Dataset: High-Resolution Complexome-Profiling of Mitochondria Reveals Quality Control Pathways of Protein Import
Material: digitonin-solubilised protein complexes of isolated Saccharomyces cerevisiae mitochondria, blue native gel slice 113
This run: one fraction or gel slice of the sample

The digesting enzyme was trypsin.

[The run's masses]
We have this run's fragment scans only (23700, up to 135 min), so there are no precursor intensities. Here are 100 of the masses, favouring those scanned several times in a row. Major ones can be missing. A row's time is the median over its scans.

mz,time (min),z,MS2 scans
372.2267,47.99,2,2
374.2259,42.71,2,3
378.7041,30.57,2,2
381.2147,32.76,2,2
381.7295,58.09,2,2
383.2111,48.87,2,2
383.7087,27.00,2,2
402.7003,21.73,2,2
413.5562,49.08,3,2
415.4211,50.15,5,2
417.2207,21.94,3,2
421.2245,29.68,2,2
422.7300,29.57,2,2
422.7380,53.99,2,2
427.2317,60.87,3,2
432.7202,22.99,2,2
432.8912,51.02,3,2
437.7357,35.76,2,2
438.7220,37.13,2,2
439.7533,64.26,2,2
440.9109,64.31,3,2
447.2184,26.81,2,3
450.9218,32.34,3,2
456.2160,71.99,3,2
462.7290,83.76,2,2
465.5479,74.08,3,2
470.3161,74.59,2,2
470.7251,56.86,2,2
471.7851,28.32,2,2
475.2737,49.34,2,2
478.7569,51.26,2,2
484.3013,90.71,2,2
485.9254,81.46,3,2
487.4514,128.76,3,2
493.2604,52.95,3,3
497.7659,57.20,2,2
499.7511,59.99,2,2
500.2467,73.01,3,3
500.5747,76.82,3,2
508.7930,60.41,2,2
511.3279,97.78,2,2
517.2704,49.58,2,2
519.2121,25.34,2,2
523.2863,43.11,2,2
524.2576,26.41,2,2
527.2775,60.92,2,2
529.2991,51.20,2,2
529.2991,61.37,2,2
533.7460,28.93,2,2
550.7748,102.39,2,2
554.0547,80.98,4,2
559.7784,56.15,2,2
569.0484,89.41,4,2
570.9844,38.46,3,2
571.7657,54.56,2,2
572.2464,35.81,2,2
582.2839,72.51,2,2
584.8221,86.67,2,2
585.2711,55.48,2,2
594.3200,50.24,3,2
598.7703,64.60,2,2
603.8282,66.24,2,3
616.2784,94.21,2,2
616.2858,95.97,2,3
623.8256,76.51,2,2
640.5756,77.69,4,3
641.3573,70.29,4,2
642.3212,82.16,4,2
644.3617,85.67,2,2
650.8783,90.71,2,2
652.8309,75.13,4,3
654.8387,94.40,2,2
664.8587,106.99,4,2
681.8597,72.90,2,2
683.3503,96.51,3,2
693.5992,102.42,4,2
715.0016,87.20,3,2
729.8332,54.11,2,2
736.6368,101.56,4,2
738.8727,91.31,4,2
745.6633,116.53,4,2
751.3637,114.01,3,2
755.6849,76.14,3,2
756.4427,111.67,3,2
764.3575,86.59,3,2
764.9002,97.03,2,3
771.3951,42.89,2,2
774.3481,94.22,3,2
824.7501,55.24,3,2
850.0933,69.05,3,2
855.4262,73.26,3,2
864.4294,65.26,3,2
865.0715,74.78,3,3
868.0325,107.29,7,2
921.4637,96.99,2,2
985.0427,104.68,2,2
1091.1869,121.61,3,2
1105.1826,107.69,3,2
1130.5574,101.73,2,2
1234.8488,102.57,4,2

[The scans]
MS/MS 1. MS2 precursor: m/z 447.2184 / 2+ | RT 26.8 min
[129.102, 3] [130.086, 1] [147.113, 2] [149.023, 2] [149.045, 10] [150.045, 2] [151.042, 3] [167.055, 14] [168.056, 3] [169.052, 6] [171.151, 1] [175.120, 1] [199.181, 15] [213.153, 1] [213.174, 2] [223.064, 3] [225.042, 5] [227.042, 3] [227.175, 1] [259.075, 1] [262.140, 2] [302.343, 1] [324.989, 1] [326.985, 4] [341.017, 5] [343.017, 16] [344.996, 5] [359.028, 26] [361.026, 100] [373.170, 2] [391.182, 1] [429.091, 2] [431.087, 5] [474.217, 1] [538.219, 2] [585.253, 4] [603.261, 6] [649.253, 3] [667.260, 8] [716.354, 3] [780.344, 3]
Match: LIEM(ox)EDK - 0.90
From: Mitochondrial 2-methylisocitrate lyase ICL2 (ICL2, Q12031)
Peak annotations: y1-H2O (129.10); y1-NH3 (130.09); y1 (147.11); a2 (199.18); b2 (227.18); y2 (262.14); y3-H2O (373.17); y3 (391.18); y4-CH4SO (474.22); y4 (538.22); y5-CH4SO (603.26); y5-H2O (649.25); y5 (667.26); y6 (780.34)

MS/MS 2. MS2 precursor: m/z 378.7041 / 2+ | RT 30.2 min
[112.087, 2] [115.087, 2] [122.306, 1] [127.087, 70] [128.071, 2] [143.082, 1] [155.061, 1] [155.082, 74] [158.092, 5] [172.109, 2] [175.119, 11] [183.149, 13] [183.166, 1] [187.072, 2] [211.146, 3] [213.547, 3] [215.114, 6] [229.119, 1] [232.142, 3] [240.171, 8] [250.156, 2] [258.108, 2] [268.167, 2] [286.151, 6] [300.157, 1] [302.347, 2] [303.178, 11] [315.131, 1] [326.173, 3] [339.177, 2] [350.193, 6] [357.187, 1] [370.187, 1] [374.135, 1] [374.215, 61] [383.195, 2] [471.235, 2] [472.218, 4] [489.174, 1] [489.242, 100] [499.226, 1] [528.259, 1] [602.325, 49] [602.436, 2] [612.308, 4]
Match: GPIDAAGR - 0.99
From: ATP synthase subunit alpha, mitochondrial (ATP1, P07251)
Peak annotations: imm(R-NH3) (112.09); int. AA-CO (115.09); a2 (127.09); int. AA (143.08); b2 (155.08); y1-NH3 (158.09); y1 (175.12); int. PI-CO (183.15); int. DA (187.07); int. PI (211.15); y2-NH3 (215.11); int. ID (229.12); y2 (232.14); a3 (240.17); b3-H2O (250.16); int. DAA (258.11); b3 (268.17); y3-NH3 (286.15); int. IDA (300.16); y3 (303.18); int. DAAG (315.13); int. PID (326.17); y7^2 (350.19); y4-NH3 (357.19); prec-NH3^2 (370.19); y4 (374.22); b4 (383.20); y5-H2O (471.24); y5-NH3 (472.22); y5 (489.24); y6 (602.33)

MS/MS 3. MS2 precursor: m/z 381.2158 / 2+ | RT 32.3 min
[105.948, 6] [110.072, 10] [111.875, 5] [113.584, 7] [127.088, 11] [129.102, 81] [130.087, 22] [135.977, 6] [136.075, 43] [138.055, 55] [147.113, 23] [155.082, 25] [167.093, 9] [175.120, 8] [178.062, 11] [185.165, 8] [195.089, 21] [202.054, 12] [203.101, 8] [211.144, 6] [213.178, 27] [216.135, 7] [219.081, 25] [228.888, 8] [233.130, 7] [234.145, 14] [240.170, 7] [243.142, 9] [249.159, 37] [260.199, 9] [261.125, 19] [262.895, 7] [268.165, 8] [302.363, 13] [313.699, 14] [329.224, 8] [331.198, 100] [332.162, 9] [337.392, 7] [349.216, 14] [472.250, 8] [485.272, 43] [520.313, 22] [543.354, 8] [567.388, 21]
Match: AM(ox)LVPSK - 0.98
From: Metal resistance protein YCF1 (YCF1, P39109)
Peak annotations: y1-H2O (129.10); y1-NH3 (130.09); y1 (147.11); b2-CH4SO (155.08); y2-H2O (216.14); b2 (219.08); y2 (234.15); b3-CH4SO (268.17); y3 (331.20); b3 (332.16); prec-CH4SO^2 (349.22); y5 (543.35)

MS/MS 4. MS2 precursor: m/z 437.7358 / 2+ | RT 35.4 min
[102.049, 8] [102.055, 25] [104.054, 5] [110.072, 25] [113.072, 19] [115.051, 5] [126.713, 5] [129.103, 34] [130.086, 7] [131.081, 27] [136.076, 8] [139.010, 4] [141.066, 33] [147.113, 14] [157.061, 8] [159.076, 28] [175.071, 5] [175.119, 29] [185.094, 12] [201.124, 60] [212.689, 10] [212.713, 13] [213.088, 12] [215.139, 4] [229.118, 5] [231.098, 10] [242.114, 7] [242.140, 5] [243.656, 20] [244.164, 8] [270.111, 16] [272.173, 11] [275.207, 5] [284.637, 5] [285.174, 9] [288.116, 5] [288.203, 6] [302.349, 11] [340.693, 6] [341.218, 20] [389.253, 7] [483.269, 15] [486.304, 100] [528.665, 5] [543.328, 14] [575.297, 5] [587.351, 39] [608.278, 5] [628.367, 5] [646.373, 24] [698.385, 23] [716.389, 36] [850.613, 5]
Match: GTETPTLR - 0.99
From: Pyruvate dehydrogenase E1 component subunit alpha, mitochondrial (PDA1, P16387)
Peak annotations: imm(E) (102.06); a2 (131.08); b2-H2O (141.07); b2 (159.08); y1 (175.12); int. TE-H2O (213.09); int. TL (215.14); int. TE (231.10); y4^2 (243.66); b3-H2O (270.11); y5-H2O^2 (285.17); b3 (288.12); y2 (288.20); y3 (389.25); y4 (486.30); y5 (587.35); y6-H2O (698.39); y6 (716.39)

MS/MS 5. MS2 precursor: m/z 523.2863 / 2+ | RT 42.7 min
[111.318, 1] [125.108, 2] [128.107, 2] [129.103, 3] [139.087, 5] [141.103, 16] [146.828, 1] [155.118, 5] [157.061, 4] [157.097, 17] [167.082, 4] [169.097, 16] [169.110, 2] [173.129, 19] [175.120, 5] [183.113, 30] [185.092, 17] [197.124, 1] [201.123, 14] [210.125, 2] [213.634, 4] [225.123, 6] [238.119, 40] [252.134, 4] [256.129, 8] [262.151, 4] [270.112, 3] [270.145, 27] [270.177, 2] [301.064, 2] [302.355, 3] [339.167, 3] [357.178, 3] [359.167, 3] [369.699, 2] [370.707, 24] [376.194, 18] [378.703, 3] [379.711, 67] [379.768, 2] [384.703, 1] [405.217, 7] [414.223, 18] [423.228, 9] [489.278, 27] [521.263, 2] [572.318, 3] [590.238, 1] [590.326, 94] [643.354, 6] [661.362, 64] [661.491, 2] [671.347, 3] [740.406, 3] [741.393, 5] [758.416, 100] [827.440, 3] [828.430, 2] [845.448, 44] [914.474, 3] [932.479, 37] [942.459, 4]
Match: LSSPATLNSR - 0.99
From: Trypsin (P00761, Sus scrofa), a common contaminant
Peak annotations: int. PA-CO (141.10); int. SP-CO (157.10); int. SP-H2O (167.08); int. PA (169.10); a2 (173.13); y1 (175.12); b2-H2O (183.11); int. SP (185.09); b2 (201.12); int. SPA-H2O (238.12); int. SPA (256.13); y2 (262.15); b3-H2O (270.15); int. SPAT (357.18); y3-NH3 (359.17); y7-H2O^2 (370.71); y3 (376.19); y7^2 (379.71); y8-H2O^2 (414.22); y8^2 (423.23); y4 (489.28); y5-H2O (572.32); y5 (590.33); y6-H2O (643.35); y6 (661.36); y7-H2O (740.41); y7-NH3 (741.39); y7 (758.42); y8-H2O (827.44); y8 (845.45); y9-H2O (914.47); y9 (932.48)

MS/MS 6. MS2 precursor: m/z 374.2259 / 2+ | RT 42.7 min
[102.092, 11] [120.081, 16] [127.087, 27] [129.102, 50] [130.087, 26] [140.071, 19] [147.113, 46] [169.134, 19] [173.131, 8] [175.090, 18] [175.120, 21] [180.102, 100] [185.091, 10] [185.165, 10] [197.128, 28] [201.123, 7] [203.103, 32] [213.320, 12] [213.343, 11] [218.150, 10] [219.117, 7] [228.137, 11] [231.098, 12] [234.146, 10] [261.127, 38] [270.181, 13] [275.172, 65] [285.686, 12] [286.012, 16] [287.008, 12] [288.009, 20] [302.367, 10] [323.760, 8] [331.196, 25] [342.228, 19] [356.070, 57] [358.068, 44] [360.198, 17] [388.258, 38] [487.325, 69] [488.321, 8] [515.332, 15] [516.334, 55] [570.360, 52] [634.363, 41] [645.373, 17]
Match: LM(ox)VIGAK - 0.99
From: Large ribosomal subunit protein uL10m (MRPL11, P36521)
Peak annotations: y1-H2O (129.10); y1-NH3 (130.09); y1 (147.11); b2-CH4SO (197.13); y2-NH3 (201.12); y2 (218.15); b2 (261.13); int. VIG (270.18); y3 (275.17); prec-CH4SO^2 (342.23); b3 (360.20); y4 (388.26); y5 (487.33); y6-CH4SO (570.36); y6 (634.36)

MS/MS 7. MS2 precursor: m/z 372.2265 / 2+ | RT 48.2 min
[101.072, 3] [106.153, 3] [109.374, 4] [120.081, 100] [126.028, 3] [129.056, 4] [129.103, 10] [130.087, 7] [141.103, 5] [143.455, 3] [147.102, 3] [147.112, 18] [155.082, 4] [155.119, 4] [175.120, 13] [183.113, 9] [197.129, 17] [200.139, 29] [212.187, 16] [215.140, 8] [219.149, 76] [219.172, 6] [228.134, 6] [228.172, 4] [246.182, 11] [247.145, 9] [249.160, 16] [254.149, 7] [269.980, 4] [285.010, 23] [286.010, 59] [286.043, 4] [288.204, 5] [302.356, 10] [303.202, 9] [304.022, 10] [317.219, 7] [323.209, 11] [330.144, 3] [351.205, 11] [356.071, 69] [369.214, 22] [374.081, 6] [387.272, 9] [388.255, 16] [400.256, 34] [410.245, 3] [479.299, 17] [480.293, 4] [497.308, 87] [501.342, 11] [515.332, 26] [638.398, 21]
Match: FVPPGVK - 0.98
From: Protein CBP3, mitochondrial (CBP3, P21560)
Peak annotations: imm(F) (120.08); y1-H2O (129.10); y1-NH3 (130.09); y1 (147.11); int. PG (155.08); int. VP (197.13); a2 (219.15); y2-H2O (228.17); y2 (246.18); b2 (247.15); y5^2 (249.16); int. PGV (254.15); y3 (303.20); int. VPPG (351.21); y4 (400.26); y5 (497.31)

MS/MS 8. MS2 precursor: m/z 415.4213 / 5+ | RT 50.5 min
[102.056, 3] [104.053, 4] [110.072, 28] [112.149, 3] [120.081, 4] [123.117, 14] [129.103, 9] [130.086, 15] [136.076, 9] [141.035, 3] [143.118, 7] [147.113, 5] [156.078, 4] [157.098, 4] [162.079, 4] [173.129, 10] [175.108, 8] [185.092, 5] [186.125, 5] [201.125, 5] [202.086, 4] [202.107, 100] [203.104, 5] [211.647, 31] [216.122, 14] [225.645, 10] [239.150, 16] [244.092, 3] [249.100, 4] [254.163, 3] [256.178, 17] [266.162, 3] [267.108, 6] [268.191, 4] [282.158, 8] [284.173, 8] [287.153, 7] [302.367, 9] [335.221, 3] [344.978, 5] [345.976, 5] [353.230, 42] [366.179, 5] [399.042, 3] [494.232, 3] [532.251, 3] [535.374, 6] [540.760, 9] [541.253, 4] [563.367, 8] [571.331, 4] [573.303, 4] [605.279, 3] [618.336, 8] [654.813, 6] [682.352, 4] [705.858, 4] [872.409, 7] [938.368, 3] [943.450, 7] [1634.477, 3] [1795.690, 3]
Match: VRPPITTVEHAGDESSLHK - 0.99
From: Peroxisomal acyl-coenzyme A thioester hydrolase 1 (TES1, P41903)
Peak annotations: imm(E) (102.06); imm(H) (110.07); b2-NH3^2 (120.08); y1-H2O (129.10); y1-NH3 (130.09); y1 (147.11); b4^2 (225.65); b2-NH3 (239.15); int. AGD (244.09); b2 (256.18); y2-H2O (266.16); y2 (284.17); b3-H2O (335.22); y16^5 (344.98); b3 (353.23); int. VEH (366.18); a5 (535.37); y10^2 (540.76); b5 (563.37); y11^2 (605.28); y12^2 (654.81); y6-H2O (682.35); y8 (872.41); y9 (943.45)

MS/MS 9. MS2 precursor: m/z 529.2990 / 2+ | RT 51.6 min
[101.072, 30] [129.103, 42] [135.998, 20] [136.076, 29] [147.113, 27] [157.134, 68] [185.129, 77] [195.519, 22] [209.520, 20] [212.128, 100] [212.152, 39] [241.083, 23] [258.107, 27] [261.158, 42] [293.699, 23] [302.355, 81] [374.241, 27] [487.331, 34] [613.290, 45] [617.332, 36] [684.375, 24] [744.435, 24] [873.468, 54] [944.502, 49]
Match: IAEEQILNK - 0.99
From: Succinate dehydrogenase [ubiquinone] cytochrome b subunit, mitochondrial (SDH3, P33421)
Peak annotations: imm(Q) (101.07); y1-H2O (129.10); y1 (147.11); a2 (157.13); b2 (185.13); int. EQ (258.11); y2 (261.16); y3 (374.24); y4 (487.33); y6 (744.44); y7 (873.47); y8 (944.50)

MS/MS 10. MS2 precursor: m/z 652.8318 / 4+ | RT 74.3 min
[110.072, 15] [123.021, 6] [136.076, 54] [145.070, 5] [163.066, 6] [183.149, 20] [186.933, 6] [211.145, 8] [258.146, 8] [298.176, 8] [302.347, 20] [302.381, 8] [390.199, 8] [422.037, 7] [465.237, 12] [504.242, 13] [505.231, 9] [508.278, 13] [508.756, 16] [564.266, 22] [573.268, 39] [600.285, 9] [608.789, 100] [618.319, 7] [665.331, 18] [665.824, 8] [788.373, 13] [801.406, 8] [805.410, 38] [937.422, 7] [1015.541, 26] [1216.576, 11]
Match: HAVLHDQQSEAIYTPLSTLNNEK - 0.90
From: 2-oxoglutarate dehydrogenase, mitochondrial (KGD1, P20967)
Peak annotations: imm(H) (110.07); imm(Y) (136.08); int. PL-CO (183.15); int. PL (211.15); y2-H2O (258.15); int. PLS (298.18); y3 (390.20); b8^2 (465.24); y4 (504.24); y9^2 (508.28); b9^2 (508.76); b10-H2O^2 (564.27); b10^2 (573.27); b11-NH3^2 (600.29); b11^2 (608.79); b12^2 (665.33); y7-NH3 (788.37); b7 (801.41); y7 (805.41); y9 (1015.54); b11 (1216.58)

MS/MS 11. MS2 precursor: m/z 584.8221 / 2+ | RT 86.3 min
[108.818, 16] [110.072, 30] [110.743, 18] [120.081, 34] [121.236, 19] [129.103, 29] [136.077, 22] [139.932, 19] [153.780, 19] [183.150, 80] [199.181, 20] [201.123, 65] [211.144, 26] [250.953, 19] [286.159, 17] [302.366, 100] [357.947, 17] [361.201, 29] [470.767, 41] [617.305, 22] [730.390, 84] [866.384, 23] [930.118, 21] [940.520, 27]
Match: DLPILEFHGK - 0.90
From: ATP-dependent RNA helicase MSS116, mitochondrial (MSS116, P15424)
Peak annotations: imm(H) (110.07); imm(F) (120.08); y1-H2O (129.10); a2 (201.12); y8^2 (470.77); y5 (617.31); y6 (730.39); y8 (940.52)

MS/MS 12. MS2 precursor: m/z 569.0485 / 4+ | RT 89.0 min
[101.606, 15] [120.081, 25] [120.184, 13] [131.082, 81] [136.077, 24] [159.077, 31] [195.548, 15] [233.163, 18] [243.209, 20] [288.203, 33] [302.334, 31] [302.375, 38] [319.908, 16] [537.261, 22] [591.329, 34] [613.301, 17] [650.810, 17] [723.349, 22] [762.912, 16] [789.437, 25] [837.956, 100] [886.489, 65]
Match: SADDLPPSSHIRPWSIPELR - 0.90
From: Large ribosomal subunit protein uL29m (MRPL4, P36517)
Peak annotations: a2 (131.08); b2 (159.08); y2 (288.20); y15^3 (591.33); y13^2 (789.44); y14^2 (837.96); y15^2 (886.49)

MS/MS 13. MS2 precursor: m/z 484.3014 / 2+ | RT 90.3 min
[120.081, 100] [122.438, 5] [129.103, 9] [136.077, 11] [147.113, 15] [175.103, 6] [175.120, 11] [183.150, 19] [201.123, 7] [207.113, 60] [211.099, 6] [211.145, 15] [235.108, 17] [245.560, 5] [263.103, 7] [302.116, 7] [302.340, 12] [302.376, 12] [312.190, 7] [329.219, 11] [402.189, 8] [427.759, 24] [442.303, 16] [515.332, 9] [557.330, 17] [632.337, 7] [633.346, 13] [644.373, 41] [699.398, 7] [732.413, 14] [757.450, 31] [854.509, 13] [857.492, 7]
Match: LPLENLLR - 0.99
From: Mitochondrial fusion and transport protein UGO1 (UGO1, Q03327)
Peak annotations: y1 (175.12); a2 (183.15); b2 (211.15); y7^2 (427.76); y4 (515.33); y5 (644.37); y6 (757.45); y7 (854.51)

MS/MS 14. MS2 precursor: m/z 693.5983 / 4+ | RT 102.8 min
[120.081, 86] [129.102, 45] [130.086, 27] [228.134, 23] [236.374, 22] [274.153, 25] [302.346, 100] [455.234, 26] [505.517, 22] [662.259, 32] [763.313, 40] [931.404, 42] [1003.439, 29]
Match: (fo)-DFYHATPAAFDVQTTTANGIKFSLK - 0.35; alternatively other - 0.65
From: Non-selective voltage-gated ion channel 1 (POR1, P04840), if the peptide is right
Peak annotations: imm(F) (120.08); y1-H2O (129.10); y1-NH3 (130.09); int. VQ (228.13); b5 (662.26); b6 (763.31); b8 (931.40)

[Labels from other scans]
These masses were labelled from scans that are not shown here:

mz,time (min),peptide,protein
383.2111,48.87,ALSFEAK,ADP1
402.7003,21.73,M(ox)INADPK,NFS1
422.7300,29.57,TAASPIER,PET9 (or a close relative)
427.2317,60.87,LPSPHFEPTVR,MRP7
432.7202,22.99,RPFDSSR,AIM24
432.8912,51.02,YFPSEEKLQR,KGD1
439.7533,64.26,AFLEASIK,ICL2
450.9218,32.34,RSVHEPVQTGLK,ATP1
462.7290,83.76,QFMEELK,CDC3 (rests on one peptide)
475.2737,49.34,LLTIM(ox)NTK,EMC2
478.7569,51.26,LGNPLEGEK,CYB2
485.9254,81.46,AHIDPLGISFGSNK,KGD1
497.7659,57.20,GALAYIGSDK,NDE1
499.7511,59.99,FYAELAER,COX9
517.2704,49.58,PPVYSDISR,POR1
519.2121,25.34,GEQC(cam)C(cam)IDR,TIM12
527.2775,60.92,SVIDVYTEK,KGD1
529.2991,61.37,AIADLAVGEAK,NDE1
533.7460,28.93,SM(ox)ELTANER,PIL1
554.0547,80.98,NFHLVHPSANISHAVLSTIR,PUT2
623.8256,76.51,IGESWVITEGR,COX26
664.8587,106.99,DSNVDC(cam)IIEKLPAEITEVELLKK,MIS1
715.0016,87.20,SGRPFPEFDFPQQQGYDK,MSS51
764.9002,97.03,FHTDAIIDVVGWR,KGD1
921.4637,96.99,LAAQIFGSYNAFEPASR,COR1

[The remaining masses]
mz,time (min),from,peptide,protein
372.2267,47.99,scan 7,FVPPGVK,CBP3
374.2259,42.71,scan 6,LM(ox)VIGAK,MRPL11
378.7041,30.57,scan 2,GPIDAAGR,ATP1
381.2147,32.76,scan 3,AM(ox)LVPSK,YCF1
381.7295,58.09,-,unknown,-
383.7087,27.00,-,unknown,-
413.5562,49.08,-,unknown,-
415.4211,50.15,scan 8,VRPPITTVEHAGDESSLHK,TES1
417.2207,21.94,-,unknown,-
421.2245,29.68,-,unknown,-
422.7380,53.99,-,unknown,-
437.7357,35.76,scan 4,GTETPTLR,PDA1
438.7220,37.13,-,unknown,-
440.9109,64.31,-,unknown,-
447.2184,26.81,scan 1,LIEM(ox)EDK,ICL2
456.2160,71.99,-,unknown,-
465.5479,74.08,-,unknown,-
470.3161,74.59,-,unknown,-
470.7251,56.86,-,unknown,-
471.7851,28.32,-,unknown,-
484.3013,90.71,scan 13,LPLENLLR,UGO1
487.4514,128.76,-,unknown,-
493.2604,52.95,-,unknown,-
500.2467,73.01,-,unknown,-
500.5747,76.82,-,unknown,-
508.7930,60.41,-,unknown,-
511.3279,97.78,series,"likely a PEG-type polymer or detergent, in a series 44.026 Da apart in neutral mass",-
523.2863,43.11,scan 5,LSSPATLNSR,"Trypsin (P00761) of Sus scrofa, a contaminant"
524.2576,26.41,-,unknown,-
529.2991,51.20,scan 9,IAEEQILNK,SDH3
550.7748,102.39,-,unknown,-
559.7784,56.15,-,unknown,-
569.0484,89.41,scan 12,SADDLPPSSHIRPWSIPELR,MRPL4
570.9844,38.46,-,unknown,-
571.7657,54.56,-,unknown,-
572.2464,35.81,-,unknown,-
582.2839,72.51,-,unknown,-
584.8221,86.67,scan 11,DLPILEFHGK,MSS116
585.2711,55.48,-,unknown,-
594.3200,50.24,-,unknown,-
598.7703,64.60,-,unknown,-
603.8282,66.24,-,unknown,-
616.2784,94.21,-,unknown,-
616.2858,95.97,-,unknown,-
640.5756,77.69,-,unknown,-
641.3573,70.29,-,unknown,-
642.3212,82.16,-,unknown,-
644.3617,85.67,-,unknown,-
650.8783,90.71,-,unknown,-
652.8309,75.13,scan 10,HAVLHDQQSEAIYTPLSTLNNEK,KGD1
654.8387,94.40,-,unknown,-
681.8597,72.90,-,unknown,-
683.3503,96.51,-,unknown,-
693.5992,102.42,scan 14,(fo)-DFYHATPAAFDVQTTTANGIKFSLK (only a guess),"POR1, if the peptide is right"
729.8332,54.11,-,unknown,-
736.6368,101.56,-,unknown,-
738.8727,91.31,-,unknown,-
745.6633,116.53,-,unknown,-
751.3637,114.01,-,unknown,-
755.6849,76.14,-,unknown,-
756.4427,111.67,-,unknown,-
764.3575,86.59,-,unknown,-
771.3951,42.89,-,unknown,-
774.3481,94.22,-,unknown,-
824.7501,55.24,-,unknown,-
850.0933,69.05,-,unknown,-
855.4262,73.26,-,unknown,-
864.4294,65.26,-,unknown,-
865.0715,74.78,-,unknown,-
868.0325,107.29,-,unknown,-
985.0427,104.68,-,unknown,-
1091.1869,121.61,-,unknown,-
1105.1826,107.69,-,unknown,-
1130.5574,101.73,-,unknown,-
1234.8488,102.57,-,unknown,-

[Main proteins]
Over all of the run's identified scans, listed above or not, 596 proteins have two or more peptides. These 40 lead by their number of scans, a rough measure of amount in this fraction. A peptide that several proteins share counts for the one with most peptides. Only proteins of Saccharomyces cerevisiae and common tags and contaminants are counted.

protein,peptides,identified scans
"Non-selective voltage-gated ion channel 1 (POR1, P04840)",128,540
"2-oxoglutarate dehydrogenase, mitochondrial (KGD1, P20967)",91,213
"ADP,ATP carrier protein 2 (PET9, P18239)",49,170
"L-lactate dehydrogenase (cytochrome) (CYB2, P00175)",70,156
"C-1-tetrahydrofolate synthase, mitochondrial (MIS1, P09440)",77,129
"Potassium-activated aldehyde dehydrogenase, mitochondrial (ALD4, P46367)",62,113
"Lon protease homolog, mitochondrial (PIM1, P36775)",79,112
"Mitochondrial 2-methylisocitrate lyase ICL2 (ICL2, Q12031)",56,112
"ATP synthase subunit alpha, mitochondrial (ATP1, P07251)",48,104
"Cytochrome b-c1 complex subunit 2, mitochondrial (QCR2, P07257)",47,101
"Cytochrome b-c1 complex subunit 1, mitochondrial (COR1, P07256)",45,101
"External NADH-ubiquinone oxidoreductase 1, mitochondrial (NDE1, P40215)",54,100
"ATP synthase subunit beta, mitochondrial (ATP2, P00830)",43,99
"Rotenone-insensitive NADH-ubiquinone oxidoreductase, mitochondrial (NDI1, P32340)",47,92
"Glycine dehydrogenase (decarboxylating), mitochondrial (GCV2, P49095)",49,82
"Mitochondrial import receptor subunit TOM40 (TOM40, P23644)",35,74
"Import motor subunit, mitochondrial (SSC1, P0CS90)",42,70
"ATP-dependent permease MDL2, mitochondrial (MDL2, P33311)",36,70
"Delta-1-pyrroline-5-carboxylate dehydrogenase, mitochondrial (PUT2, P07275)",37,67
"Keratin, type II cytoskeletal 1 (KRT1, P04264, Homo sapiens), a common contaminant",43,66
"Dihydrolipoyl dehydrogenase, mitochondrial (LPD1, P09624)",39,65
"DNA-directed RNA polymerase, mitochondrial (RPO41, P13433)",48,61
"Mitochondrial import inner membrane translocase subunit TIM54 (TIM54, P47045)",36,56
"D-lactate dehydrogenase [cytochrome] 1, mitochondrial (DLD1, P32891)",41,54
"Trypsin (P00761, Sus scrofa), a common contaminant",19,52
"ATP-dependent RNA helicase MSS116, mitochondrial (MSS116, P15424)",39,51
"Aconitate hydratase, mitochondrial (ACO1, P19414)",36,51
"Dolichyl-phosphate-mannose--protein mannosyltransferase 1 (PMT1, P33775)",33,51
"Pyruvate dehydrogenase E1 component subunit alpha, mitochondrial (PDA1, P16387)",28,50
"Dolichyl-phosphate-mannose--protein mannosyltransferase 2 (PMT2, P31382)",24,48
"Metal resistance protein YCF1 (YCF1, P39109)",44,47
"Keratin, type I cytoskeletal 10 (KRT10, P13645, Homo sapiens), a common contaminant",36,46
"Cysteine desulfurase, mitochondrial (NFS1, P25374)",26,46
"Mitochondrial outer membrane protein OM45 (OM45, P16547)",38,44
"Altered inheritance of mitochondria protein 24, mitochondrial (AIM24, P47127)",28,42
"Malate dehydrogenase, mitochondrial (MDH1, P17505)",21,42
"Peroxisomal hydratase-dehydrogenase-epimerase (FOX2, Q02207)",35,40
"Putative mitochondrial translation system component PET127 (PET127, P32606)",35,40
"Acetolactate synthase catalytic subunit, mitochondrial (ILV2, P07342)",25,38
"ATP-dependent bile acid permease (YBT1, P32386)",35,37